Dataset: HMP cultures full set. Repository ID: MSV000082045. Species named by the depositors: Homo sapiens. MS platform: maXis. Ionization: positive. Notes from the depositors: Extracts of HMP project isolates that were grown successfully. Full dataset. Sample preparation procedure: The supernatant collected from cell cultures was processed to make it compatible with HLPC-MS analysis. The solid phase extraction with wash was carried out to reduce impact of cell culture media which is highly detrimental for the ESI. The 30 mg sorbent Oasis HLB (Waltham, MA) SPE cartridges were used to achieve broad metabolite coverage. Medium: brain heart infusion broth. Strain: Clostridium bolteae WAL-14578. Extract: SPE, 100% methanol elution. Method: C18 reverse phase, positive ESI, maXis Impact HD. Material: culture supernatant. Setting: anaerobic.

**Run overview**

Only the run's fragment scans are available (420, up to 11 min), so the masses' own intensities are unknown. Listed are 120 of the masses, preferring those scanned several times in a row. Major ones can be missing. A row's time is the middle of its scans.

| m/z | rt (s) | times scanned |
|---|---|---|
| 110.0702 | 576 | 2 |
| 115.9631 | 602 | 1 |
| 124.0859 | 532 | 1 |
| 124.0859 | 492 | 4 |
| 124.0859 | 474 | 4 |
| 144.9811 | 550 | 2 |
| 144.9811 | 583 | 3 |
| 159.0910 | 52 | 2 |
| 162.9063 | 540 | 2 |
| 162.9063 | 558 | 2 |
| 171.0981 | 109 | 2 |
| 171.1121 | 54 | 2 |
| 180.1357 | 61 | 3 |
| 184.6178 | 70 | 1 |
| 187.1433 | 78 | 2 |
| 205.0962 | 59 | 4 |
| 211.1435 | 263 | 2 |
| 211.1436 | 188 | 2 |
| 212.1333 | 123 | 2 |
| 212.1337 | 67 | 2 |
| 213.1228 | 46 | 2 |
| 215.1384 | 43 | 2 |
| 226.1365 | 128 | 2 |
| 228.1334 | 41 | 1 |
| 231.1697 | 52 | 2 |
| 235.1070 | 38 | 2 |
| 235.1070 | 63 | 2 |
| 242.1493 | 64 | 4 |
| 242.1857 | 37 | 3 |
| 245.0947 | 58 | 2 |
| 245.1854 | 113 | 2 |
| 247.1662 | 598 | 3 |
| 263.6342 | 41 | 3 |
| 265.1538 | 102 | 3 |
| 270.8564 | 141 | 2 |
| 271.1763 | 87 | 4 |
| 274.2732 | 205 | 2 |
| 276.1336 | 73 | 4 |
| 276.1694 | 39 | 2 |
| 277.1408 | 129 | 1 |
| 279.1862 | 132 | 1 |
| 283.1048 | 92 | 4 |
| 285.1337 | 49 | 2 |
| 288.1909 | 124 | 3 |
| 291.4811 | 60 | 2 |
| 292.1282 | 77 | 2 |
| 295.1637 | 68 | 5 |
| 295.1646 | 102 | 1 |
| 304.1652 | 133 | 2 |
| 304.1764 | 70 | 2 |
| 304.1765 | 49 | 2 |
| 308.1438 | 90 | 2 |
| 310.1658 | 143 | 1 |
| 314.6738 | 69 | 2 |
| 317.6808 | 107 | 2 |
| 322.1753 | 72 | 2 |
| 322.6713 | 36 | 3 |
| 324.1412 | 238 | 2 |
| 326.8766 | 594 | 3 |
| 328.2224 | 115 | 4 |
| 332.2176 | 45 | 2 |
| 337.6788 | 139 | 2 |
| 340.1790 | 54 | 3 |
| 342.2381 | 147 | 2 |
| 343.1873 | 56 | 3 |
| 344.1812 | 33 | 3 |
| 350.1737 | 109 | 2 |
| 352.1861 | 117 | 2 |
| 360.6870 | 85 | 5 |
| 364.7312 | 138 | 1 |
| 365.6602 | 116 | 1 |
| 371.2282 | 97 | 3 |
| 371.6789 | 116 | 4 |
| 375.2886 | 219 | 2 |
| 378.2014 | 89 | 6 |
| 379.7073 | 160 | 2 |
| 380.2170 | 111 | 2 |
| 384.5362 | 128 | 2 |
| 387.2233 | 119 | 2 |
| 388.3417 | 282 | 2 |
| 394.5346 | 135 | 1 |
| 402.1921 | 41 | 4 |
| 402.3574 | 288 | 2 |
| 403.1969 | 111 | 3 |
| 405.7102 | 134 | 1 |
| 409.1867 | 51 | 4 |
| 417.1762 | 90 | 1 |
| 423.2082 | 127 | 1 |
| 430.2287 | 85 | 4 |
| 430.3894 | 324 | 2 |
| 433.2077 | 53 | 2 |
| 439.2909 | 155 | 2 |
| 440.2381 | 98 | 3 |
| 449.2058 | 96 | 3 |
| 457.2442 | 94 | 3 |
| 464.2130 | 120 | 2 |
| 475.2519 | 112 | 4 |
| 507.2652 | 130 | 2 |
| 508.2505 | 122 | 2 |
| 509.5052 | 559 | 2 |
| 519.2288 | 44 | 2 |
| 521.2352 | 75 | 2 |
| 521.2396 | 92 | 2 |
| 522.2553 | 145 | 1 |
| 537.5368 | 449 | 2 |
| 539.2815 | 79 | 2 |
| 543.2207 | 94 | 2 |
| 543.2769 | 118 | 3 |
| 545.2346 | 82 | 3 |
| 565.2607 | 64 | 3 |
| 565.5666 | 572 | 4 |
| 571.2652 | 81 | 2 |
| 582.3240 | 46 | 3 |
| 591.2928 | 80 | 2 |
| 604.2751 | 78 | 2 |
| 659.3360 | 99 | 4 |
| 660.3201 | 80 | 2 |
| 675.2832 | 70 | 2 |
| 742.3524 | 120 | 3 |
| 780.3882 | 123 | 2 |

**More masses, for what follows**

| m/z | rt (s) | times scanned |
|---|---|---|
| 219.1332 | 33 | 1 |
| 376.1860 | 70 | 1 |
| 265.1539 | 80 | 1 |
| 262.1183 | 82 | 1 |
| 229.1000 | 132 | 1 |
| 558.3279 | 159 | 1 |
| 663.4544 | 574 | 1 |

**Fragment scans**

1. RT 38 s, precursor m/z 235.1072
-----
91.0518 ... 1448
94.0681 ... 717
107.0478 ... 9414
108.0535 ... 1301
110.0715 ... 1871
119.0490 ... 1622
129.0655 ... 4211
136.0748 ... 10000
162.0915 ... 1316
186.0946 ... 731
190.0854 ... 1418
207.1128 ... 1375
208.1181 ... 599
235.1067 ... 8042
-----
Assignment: Tentatively cyclo(L-Tyr-Ala), CC1NC(=O)C(Cc2ccc(O)cc2)NC1=O or a related isomer (C12H14N2O3, [M+H]+).
Assigned peaks:
  107.0478 C7H7O+
  119.0490 C8H7O+
  129.0655 C5H9N2O2+
  136.0748 C8H10NO+ (loss of C4H5NO2)
  162.0915 C10H12NO+ (loss of C2H3NO2)
  190.0854 C11H12NO2+ (loss of CH3NO)
  207.1128 C11H15N2O2+ (loss of CO)
  235.1067 precursor

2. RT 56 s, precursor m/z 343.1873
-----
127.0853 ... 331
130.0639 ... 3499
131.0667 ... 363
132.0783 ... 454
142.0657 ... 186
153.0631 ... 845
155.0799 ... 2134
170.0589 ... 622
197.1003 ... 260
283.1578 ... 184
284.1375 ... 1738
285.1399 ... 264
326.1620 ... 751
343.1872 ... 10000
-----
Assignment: Tentatively NC(N)=NCCCC1NC(=O)C(Cc2c[nH]c3ccccc23)NC1=O or a related isomer (C17H22N6O2, [M+H]+). Likely class: Indoles and derivatives.
Assigned peaks:
  127.0853 C6H11N2O+
  130.0639 C9H8N+
  142.0657 C10H8N+
  153.0631 C5H7N5O+•
  170.0589 C11H8NO+
  284.1375 C16H18N3O2+ (loss of CH5N3)
  326.1620 C17H20N5O2+ (loss of NH3)
  343.1872 precursor

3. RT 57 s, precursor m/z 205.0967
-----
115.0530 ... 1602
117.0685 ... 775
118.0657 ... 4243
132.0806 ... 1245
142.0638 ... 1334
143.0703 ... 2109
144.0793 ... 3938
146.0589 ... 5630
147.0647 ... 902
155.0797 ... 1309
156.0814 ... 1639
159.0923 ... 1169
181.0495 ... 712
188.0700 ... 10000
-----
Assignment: Level 3: C11H12N2O2 | [M+H]+ | Tryptophan or isomer | O=C(O)C(N)Cc1c[nH]c2ccccc12.
Assigned peaks:
  115.0530 C9H7+ (loss of C2H6N2O2)
  117.0685 C9H9+ (loss of C2H4N2O2)
  118.0657 C8H8N+ (loss of C3H5NO2)
  132.0806 C9H10N+ (loss of C2H3NO2)
  142.0638 C10H8N+ (loss of CH5NO2)
  144.0793 C10H10N+ (loss of CH3NO2)
  146.0589 C9H8NO+ (loss of C2H5NO)
  159.0923 C10H11N2+ (loss of CH2O2)
  188.0700 C11H10NO2+ (loss of NH3)

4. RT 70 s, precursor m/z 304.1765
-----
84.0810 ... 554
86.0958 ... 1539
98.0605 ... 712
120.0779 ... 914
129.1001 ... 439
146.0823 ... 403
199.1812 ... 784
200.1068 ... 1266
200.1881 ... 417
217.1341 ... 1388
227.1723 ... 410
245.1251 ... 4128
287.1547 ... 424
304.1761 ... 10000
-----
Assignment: Likely N=C(N)NCCCC1NC(=O)C(Cc2ccccc2)NC1=O or a close isomer (C15H21N5O2, [M+H]+).
Assigned peaks:
  84.0810 C5H10N+
  86.0958 C5H12N+
  98.0605 C5H8NO+
  200.1068 C13H14NO+
  217.1341 C13H17N2O+ (loss of C2H5N3O)
  245.1251 C12H15N5O+•
  304.1761 precursor

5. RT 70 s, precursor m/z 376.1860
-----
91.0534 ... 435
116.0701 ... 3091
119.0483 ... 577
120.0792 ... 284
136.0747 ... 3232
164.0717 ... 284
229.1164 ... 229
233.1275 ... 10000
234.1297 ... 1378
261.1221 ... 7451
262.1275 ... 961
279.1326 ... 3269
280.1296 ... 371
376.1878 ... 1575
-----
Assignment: Likely Pro-Tyr-Pro, O=C(NC(Cc1ccc(O)cc1)C(=O)N1CCCC1C(=O)O)C1CCCN1 or a close isomer (C19H25N3O5, [M+H]+).
Assigned peaks:
  91.0534 C7H7+
  116.0701 C5H10NO2+
  119.0483 C8H7O+
  136.0747 C8H10NO+
  233.1275 C13H17N2O2+
  261.1221 C14H17N2O3+
  279.1326 C14H19N2O4+ (loss of C5H7NO)
  376.1878 precursor

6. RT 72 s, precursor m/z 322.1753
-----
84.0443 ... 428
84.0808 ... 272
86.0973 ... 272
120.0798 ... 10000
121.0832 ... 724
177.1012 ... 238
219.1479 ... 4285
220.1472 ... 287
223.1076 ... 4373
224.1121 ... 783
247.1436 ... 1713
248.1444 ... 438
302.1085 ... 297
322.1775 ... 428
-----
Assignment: Likely Val-Phe-Gly, CC(C)C(N)C(=O)NC(Cc1ccccc1)C(=O)NCC(=O)O or a close isomer (C16H23N3O4, [M+H]+). Likely class: Polypeptides.
Assigned peaks:
  84.0443 C4H6NO+
  219.1479 C13H19N2O+
  223.1076 C11H15N2O3+ (loss of C5H9NO)
  247.1436 C14H19N2O2+ (loss of C2H5NO2)
  322.1775 precursor

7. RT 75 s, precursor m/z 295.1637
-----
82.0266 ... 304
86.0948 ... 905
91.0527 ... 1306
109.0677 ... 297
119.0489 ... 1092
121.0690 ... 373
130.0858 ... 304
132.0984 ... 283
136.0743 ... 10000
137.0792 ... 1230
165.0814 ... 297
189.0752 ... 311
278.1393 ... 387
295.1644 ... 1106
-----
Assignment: H-Tyr-Leu-OH, CC(C)CC(NC(=O)C(N)Cc1ccc(O)cc1)C(=O)O or a close isomer (C15H22N2O4, [M+H]+). Likely class: Carboxylic acids and derivatives.
Assigned peaks:
  91.0527 C7H7+
  119.0489 C8H7O+
  136.0743 C8H10NO+
  295.1644 precursor
Chance of each structure for C15H22N2O4 [M+H]+:
  0.39 H-Tyr-Leu-OH, CC(C)CC(NC(=O)C(N)Cc1ccc(O)cc1)C(=O)O
  0.09 H-Tyr-Ile-OH, CCC(C)C(NC(=O)C(N)Cc1ccc(O)cc1)C(=O)O
  0.52 other

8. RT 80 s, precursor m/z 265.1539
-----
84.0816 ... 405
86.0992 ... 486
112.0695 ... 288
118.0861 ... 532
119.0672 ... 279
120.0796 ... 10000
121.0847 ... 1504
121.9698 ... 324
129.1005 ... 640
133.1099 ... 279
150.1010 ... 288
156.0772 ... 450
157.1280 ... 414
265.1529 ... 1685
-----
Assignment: Likely Phenylalanylvaline, CC(C)C(NC(=O)C(N)Cc1ccccc1)C(=O)O or a close isomer (C14H20N2O3, [M+H]+). Likely class: Carboxylic acids and derivatives.
Assigned peaks:
  84.0816 C5H10N+
  118.0861 C5H12NO2+
  265.1529 precursor

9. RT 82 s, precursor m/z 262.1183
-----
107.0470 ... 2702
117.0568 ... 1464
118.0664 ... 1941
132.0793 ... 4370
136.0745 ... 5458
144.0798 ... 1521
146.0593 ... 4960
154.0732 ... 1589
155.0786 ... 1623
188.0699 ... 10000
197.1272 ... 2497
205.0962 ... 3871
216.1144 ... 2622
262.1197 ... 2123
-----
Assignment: Likely Glycyl-tryptophan, NCC(=O)NC(Cc1c[nH]c2ccccc12)C(=O)O or a close isomer (C13H15N3O3, [M+H]+). Likely class: Carboxylic acids and derivatives.
Assigned peaks:
  107.0470 C5H5N3+•
  117.0568 C8H7N+•
  132.0793 C9H10N+
  136.0745 C8H10NO+
  144.0798 C10H10N+
  146.0593 C9H8NO+
  154.0732 C7H10N2O2+•
  188.0699 C11H10NO2+ (loss of C2H6N2O)
  205.0962 C11H13N2O2+ (loss of C2H3NO)
  262.1197 precursor

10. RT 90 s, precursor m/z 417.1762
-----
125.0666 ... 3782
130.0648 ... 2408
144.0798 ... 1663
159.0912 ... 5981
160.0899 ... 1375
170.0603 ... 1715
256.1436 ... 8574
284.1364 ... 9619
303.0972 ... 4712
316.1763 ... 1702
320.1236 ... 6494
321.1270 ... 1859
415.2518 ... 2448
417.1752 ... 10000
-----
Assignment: Likely O=C(O)CC(NC(=O)C(Cc1c[nH]c2ccccc12)NC(=O)C1CCCN1)C(=O)O or a close isomer (C20H24N4O6, [M+H]+).
Assigned peaks:
  130.0648 C9H8N+
  144.0798 C10H10N+
  159.0912 C10H11N2+
  170.0603 C11H8NO+
  256.1436 C15H18N3O+
  303.0972 C15H15N2O5+
  316.1763 C18H24N2O3+•
  320.1236 C15H18N3O5+ (loss of C5H7NO)
  417.1752 precursor

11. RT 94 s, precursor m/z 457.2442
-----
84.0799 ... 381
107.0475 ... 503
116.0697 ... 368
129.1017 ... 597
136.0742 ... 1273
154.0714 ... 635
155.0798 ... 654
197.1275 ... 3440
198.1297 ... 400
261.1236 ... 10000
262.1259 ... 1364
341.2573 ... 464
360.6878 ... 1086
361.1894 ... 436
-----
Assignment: Tentatively Mabetailiamide, CC(C)C1NC(=O)C2CCCN2C(=O)C(Cc2ccc(O)cc2)NC(=O)C2CCCN2C1=O or a related isomer (C24H32N4O5, [M+H]+). Likely class: Carboxylic acids and derivatives.
Assigned peaks:
  154.0714 C4H12NO5+
  197.1275 C10H17N2O2+
  261.1236 C14H17N2O3+
  341.2573 C22H33N2O+
  361.1894 C23H25N2O2+

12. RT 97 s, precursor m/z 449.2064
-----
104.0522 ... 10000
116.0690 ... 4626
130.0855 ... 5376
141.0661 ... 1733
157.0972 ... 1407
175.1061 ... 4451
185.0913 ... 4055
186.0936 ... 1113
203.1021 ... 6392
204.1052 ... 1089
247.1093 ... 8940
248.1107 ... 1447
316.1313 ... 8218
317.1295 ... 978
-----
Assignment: Likely CSCCC(NC(=O)C(NC(=O)C(N)C(C)O)C(C)O)C(=O)N1CCCC1C(=O)O or a close isomer (C18H32N4O7S, [M+H]+).
Assigned peaks:
  104.0522 C4H10NS+
  130.0855 C6H12NO2+
  141.0661 C6H9N2O2+
  157.0972 C7H13N2O2+
  175.1061 C7H15N2O3+
  185.0913 C8H13N2O3+
  203.1021 C8H15N2O4+
  247.1093 C10H19N2O3S+
  316.1313 C13H22N3O4S+
  317.1295 C17H21N2O2S+

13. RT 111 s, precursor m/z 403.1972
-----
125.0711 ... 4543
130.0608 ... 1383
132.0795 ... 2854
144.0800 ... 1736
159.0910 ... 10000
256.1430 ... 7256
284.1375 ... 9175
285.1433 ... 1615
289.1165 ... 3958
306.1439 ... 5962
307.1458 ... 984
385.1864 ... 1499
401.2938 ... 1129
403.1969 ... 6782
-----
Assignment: Tentatively CC(O)C(NC(=O)C(Cc1c[nH]c2ccccc12)NC(=O)C1CCCN1)C(=O)O or a related isomer (C20H26N4O5, [M+H]+). Likely class: Carboxylic acids and derivatives.
Assigned peaks:
  125.0711 C6H9N2O+
  130.0608 C4H8N3O2+
  132.0795 C9H10N+
  144.0800 C10H10N+
  159.0910 C10H11N2+
  256.1430 C15H18N3O+
  284.1375 C16H18N3O2+
  289.1165 C15H17N2O4+
  306.1439 C15H20N3O4+ (loss of C5H7NO)
  385.1864 C20H25N4O4+ (loss of H2O)
  403.1969 precursor

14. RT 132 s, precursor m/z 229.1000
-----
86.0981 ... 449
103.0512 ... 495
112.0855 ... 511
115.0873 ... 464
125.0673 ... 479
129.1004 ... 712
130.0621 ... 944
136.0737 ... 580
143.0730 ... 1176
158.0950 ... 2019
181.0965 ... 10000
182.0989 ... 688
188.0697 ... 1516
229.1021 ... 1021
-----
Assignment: Tentatively cyclo(methionylpropyl), CSCCC1NC(=O)C2CCCN2C1=O or a related isomer (C10H16N2O2S, [M+H]+).
Assigned peaks:
  115.0873 C5H11N2O+
  143.0730 C10H9N+•
  181.0965 C9H13N2O2+ (loss of CH4S)
  229.1021 precursor

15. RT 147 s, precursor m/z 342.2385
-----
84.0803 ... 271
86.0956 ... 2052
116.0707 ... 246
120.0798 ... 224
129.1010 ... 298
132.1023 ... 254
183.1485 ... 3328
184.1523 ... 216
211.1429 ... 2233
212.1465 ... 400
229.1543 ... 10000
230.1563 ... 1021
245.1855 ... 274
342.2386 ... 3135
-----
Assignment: Tentative: diprotin A (C17H31N3O4, [M+H]+), CCC(C)C(N)C(=O)N1CCCC1C(=O)NC(C(=O)O)C(C)CC, or a close isomer.
Assigned peaks:
  86.0956 C5H12N+
  132.1023 C6H14NO2+
  183.1485 C10H19N2O+
  211.1429 C11H19N2O2+
  229.1543 C11H21N2O3+
  342.2386 precursor

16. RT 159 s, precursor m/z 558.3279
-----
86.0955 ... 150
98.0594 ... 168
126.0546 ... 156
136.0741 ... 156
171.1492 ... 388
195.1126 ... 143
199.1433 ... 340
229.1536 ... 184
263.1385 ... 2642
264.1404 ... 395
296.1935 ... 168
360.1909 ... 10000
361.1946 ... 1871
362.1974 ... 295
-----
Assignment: Likely CC(C)C(N)C(=O)NC(C(=O)N1CCCC1C(=O)N1CCCC1C(=O)NC(Cc1ccccc1)C(=O)O)C(C)C or a close isomer (C29H43N5O6, [M+H]+).
Assigned peaks:
  263.1385 C14H19N2O3+
  360.1909 C19H26N3O4+

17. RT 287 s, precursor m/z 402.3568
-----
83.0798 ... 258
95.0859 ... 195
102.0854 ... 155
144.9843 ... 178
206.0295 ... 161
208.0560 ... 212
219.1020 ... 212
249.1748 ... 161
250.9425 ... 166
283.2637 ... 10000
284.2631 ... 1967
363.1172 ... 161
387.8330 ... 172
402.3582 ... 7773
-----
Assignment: Tentatively 2-hexadecanoyloxyethyl-bis(2-hydroxyethyl)-methylazanium, CCCCCCCCCCCCCCCC(=O)OCC[N+](C)(CCO)CCO or a related isomer (C23H48NO4, [M]+). A better scan would help confirm this.
Assigned peaks:
  283.2637 C18H35O2+
  402.3582 precursor

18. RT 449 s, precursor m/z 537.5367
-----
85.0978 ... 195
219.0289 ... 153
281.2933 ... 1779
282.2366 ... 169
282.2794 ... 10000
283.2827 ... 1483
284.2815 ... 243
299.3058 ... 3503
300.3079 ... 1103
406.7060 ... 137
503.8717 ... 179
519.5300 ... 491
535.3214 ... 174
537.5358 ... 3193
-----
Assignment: Tentatively N-[2-(hexadecanoylamino)ethyl]hexadecanamide, CCCCCCCCCCCCCCCC(=O)NCCNC(=O)CCCCCCCCCCCCCCC or a related isomer (C34H68N2O2, [M+H]+).
Assigned peaks:
  281.2933 C18H37N2+
  282.2794 C18H36NO+
  299.3058 C18H39N2O+
  537.5358 precursor

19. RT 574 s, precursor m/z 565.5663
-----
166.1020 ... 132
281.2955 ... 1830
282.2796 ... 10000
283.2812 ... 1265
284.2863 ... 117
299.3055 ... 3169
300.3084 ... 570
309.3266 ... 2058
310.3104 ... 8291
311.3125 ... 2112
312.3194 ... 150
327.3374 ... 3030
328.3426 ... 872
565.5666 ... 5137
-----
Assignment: Likely N-[2-(hexadecanoylamino)ethyl]octadecanamide, CCCCCCCCCCCCCCCCCC(=O)NCCNC(=O)CCCCCCCCCCCCCCC or a close isomer (C36H72N2O2, [M+H]+). Likely class: Fatty Acyls.
Assigned peaks:
  281.2955 C18H37N2+
  282.2796 C18H36NO+
  299.3055 C18H39N2O+
  309.3266 C20H41N2+
  310.3104 C20H40NO+
  327.3374 C20H43N2O+
  565.5666 precursor

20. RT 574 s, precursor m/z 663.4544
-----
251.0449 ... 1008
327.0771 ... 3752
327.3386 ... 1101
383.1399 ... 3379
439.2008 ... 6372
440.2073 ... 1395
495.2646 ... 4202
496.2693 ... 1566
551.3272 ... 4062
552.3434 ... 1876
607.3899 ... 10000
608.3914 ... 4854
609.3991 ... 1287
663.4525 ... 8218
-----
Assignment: Tentatively Tris(2,4-di-tert-butylphenyl)phosphate, CC(C)(C)c1ccc(OP(=O)(Oc2ccc(C(C)(C)C)cc2C(C)(C)C)Oc2ccc(C(C)(C)C)cc2C(C)(C)C)c(C(C)(C)C)c1 (C42H63O4P, [M+H]+).
Assigned peaks:
  251.0449 C12H12O4P+
  383.1399 C22H24O4P+
  439.2008 C26H32O4P+
  440.2073 C26H33O4P+•
  495.2646 C30H40O4P+
  551.3272 C34H48O4P+
  607.3899 C38H56O4P+ (loss of C4H8)
  663.4525 precursor
Chance of each structure for C42H63O4P [M+H]+:
  0.60 Tris(2,4-di-tert-butylphenyl)phosphate, CC(C)(C)c1ccc(OP(=O)(Oc2ccc(C(C)(C)C)cc2C(C)(C)C)Oc2ccc(C(C)(C)C)cc2C(C)(C)C)c(C(C)(C)C)c1
  0.40 other

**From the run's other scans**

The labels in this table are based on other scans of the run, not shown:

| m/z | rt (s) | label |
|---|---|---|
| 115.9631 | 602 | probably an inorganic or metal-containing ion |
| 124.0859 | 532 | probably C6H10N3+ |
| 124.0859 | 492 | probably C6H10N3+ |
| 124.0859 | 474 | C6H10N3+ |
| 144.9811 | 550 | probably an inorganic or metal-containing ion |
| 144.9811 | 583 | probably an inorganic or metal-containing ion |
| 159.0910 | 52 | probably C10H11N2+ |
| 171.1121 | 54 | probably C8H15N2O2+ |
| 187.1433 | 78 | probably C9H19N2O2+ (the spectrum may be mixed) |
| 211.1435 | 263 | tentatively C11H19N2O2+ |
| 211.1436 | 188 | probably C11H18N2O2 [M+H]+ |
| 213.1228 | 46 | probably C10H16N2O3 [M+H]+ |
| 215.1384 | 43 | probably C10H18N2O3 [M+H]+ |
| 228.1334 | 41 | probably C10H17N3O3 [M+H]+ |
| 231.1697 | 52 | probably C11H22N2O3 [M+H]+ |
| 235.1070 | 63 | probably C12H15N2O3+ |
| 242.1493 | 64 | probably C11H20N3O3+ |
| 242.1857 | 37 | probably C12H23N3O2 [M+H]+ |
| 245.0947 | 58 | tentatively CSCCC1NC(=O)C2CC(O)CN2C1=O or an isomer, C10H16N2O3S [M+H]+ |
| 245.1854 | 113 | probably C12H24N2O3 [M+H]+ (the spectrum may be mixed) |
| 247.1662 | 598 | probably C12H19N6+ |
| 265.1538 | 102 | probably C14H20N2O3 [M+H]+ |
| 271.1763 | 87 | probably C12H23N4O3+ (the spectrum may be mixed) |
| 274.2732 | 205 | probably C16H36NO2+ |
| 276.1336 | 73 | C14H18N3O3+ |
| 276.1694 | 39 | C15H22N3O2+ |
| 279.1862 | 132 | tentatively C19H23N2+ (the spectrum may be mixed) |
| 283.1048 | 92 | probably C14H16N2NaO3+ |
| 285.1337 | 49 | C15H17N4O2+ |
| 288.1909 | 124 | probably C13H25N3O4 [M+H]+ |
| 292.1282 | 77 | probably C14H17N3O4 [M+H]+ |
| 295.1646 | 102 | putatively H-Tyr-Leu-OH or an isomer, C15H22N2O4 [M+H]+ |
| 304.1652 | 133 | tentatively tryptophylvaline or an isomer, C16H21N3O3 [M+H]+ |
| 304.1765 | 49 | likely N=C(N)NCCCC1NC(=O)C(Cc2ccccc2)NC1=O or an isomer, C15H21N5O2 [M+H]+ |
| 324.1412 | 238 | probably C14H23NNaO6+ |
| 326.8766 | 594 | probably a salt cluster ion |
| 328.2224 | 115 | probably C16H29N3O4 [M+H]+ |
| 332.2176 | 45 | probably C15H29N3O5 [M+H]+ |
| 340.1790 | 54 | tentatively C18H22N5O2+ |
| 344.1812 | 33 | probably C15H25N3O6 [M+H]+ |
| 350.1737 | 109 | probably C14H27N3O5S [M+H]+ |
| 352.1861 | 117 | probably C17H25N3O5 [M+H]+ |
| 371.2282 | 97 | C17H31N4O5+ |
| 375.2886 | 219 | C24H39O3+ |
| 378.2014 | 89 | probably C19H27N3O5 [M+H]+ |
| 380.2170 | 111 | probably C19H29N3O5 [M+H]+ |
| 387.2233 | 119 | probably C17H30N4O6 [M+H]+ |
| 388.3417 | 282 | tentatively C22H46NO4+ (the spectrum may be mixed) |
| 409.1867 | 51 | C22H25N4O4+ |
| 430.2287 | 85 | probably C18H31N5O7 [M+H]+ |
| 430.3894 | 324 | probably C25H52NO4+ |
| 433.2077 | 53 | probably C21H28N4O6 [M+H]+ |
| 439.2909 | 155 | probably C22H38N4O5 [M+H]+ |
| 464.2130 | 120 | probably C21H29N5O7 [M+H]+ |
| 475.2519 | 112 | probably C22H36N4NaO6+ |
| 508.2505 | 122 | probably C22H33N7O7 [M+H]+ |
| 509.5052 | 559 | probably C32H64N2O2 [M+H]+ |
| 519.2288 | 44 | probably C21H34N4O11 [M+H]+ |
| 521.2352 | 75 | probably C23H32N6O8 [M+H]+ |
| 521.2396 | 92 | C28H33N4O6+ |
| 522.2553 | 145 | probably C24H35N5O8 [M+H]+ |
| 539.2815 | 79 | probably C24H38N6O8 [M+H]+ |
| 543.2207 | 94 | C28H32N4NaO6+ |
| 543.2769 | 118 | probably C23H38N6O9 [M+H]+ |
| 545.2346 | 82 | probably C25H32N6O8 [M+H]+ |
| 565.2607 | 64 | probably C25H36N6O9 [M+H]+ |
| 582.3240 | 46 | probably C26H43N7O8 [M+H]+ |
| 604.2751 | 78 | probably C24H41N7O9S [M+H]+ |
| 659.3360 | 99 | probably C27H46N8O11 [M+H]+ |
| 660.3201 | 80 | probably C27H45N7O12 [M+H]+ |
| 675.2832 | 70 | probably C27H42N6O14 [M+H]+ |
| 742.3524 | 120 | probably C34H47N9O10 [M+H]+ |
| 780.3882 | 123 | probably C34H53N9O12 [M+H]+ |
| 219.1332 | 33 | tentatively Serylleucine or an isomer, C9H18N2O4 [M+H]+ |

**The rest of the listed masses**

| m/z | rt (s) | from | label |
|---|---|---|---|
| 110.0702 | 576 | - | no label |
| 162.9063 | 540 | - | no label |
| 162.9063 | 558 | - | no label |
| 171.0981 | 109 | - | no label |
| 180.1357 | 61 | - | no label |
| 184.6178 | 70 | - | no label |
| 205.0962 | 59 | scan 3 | tentatively Tryptophan or an isomer, C11H12N2O2 [M+H]+ |
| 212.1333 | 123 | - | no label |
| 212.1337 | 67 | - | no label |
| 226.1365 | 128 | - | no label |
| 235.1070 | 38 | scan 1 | tentatively cyclo(L-Tyr-Ala) or an isomer, C12H14N2O3 [M+H]+ |
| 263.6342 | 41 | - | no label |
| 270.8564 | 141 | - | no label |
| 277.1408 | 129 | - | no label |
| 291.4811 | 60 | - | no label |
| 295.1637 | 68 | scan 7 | H-Tyr-Leu-OH or an isomer, C15H22N2O4 [M+H]+ |
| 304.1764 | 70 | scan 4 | likely N=C(N)NCCCC1NC(=O)C(Cc2ccccc2)NC1=O or an isomer, C15H21N5O2 [M+H]+ |
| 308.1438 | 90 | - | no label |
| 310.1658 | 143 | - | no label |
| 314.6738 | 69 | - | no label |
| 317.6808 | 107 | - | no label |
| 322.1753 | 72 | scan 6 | likely Val-Phe-Gly or an isomer, C16H23N3O4 [M+H]+ |
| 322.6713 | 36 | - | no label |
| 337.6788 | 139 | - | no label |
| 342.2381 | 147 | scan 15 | tentatively diprotin A or an isomer, C17H31N3O4 [M+H]+ |
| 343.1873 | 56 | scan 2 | tentatively NC(N)=NCCCC1NC(=O)C(Cc2c[nH]c3ccccc23)NC1=O or an isomer, C17H22N6O2 [M+H]+ |
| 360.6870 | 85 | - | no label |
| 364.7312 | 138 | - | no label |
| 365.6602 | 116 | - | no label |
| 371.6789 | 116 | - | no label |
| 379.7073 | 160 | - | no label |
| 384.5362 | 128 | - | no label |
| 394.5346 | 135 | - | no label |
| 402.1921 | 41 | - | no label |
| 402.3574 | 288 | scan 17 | tentatively 2-hexadecanoyloxyethyl-bis(2-hydroxyethyl)-methylazanium or an isomer, C23H48NO4 [M]+, usually a lab contaminant |
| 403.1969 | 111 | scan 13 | tentatively CC(O)C(NC(=O)C(Cc1c[nH]c2ccccc12)NC(=O)C1CCCN1)C(=O)O or an isomer, C20H26N4O5 [M+H]+ |
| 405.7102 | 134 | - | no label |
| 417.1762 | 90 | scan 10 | likely O=C(O)CC(NC(=O)C(Cc1c[nH]c2ccccc12)NC(=O)C1CCCN1)C(=O)O or an isomer, C20H24N4O6 [M+H]+ |
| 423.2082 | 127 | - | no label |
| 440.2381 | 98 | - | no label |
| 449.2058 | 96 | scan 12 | likely CSCCC(NC(=O)C(NC(=O)C(N)C(C)O)C(C)O)C(=O)N1CCCC1C(=O)O or an isomer, C18H32N4O7S [M+H]+ |
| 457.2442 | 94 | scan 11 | tentatively Mabetailiamide or an isomer, C24H32N4O5 [M+H]+ |
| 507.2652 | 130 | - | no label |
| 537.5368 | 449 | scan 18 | tentatively N-[2-(hexadecanoylamino)ethyl]hexadecanamide or an isomer, C34H68N2O2 [M+H]+, usually a lab contaminant |
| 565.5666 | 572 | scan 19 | likely N-[2-(hexadecanoylamino)ethyl]octadecanamide or an isomer, C36H72N2O2 [M+H]+, usually a lab contaminant |
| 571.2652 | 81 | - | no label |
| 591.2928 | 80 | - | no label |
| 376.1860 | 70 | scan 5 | likely Pro-Tyr-Pro or an isomer, C19H25N3O5 [M+H]+ |
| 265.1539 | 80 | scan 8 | likely Phenylalanylvaline or an isomer, C14H20N2O3 [M+H]+ |
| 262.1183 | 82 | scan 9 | likely Glycyl-tryptophan or an isomer, C13H15N3O3 [M+H]+ |
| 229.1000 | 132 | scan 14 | tentatively cyclo(methionylpropyl) or an isomer, C10H16N2O2S [M+H]+ |
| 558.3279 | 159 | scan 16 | likely CC(C)C(N)C(=O)NC(C(=O)N1CCCC1C(=O)N1CCCC1C(=O)NC(Cc1ccccc1)C(=O)O)C(C)C or an isomer, C29H43N5O6 [M+H]+ |
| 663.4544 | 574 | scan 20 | tentatively Tris(2,4-di-tert-butylphenyl)phosphate, C42H63O4P [M+H]+, usually a lab contaminant |

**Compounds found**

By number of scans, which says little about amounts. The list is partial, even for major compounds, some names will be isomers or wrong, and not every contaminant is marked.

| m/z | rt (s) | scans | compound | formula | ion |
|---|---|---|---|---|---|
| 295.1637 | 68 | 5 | H-Tyr-Leu-OH or an isomer | C15H22N2O4 | [M+H]+ |
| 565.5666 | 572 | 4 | likely N-[2-(hexadecanoylamino)ethyl]octadecanamide or an isomer, usually a lab contaminant | C36H72N2O2 | [M+H]+ |
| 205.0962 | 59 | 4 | tentatively Tryptophan or an isomer | C11H12N2O2 | [M+H]+ |
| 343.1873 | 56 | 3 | tentatively NC(N)=NCCCC1NC(=O)C(Cc2c[nH]c3ccccc23)NC1=O or an isomer | C17H22N6O2 | [M+H]+ |
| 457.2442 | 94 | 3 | tentatively Mabetailiamide or an isomer | C24H32N4O5 | [M+H]+ |
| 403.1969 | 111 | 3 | tentatively CC(O)C(NC(=O)C(Cc1c[nH]c2ccccc12)NC(=O)C1CCCN1)C(=O)O or an isomer | C20H26N4O5 | [M+H]+ |
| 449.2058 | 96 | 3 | likely CSCCC(NC(=O)C(NC(=O)C(N)C(C)O)C(C)O)C(=O)N1CCCC1C(=O)O or an isomer | C18H32N4O7S | [M+H]+ |
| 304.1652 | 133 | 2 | tentatively tryptophylvaline or an isomer | C16H21N3O3 | [M+H]+ |
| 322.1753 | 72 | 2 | likely Val-Phe-Gly or an isomer | C16H23N3O4 | [M+H]+ |
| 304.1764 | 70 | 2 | likely N=C(N)NCCCC1NC(=O)C(Cc2ccccc2)NC1=O or an isomer | C15H21N5O2 | [M+H]+ |
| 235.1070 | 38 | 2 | tentatively cyclo(L-Tyr-Ala) or an isomer | C12H14N2O3 | [M+H]+ |
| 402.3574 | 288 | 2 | tentatively 2-hexadecanoyloxyethyl-bis(2-hydroxyethyl)-methylazanium or an isomer, usually a lab contaminant | C23H48NO4 | [M]+ |
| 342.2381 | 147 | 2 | tentatively diprotin A or an isomer | C17H31N3O4 | [M+H]+ |
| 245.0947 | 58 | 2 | tentatively CSCCC1NC(=O)C2CC(O)CN2C1=O or an isomer | C10H16N2O3S | [M+H]+ |
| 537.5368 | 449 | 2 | tentatively N-[2-(hexadecanoylamino)ethyl]hexadecanamide or an isomer, usually a lab contaminant | C34H68N2O2 | [M+H]+ |
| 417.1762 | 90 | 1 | likely O=C(O)CC(NC(=O)C(Cc1c[nH]c2ccccc12)NC(=O)C1CCCN1)C(=O)O or an isomer | C20H24N4O6 | [M+H]+ |
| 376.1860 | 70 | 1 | likely Pro-Tyr-Pro or an isomer | C19H25N3O5 | [M+H]+ |
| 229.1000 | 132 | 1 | tentatively cyclo(methionylpropyl) or an isomer | C10H16N2O2S | [M+H]+ |
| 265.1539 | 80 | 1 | likely Phenylalanylvaline or an isomer | C14H20N2O3 | [M+H]+ |
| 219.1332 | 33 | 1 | tentatively Serylleucine or an isomer | C9H18N2O4 | [M+H]+ |
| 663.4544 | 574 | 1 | tentatively Tris(2,4-di-tert-butylphenyl)phosphate, usually a lab contaminant | C42H63O4P | [M+H]+ |
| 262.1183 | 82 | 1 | likely Glycyl-tryptophan or an isomer | C13H15N3O3 | [M+H]+ |
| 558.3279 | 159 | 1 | likely CC(C)C(N)C(=O)NC(C(=O)N1CCCC1C(=O)N1CCCC1C(=O)NC(Cc1ccccc1)C(=O)O)C(C)C or an isomer | C29H43N5O6 | [M+H]+ |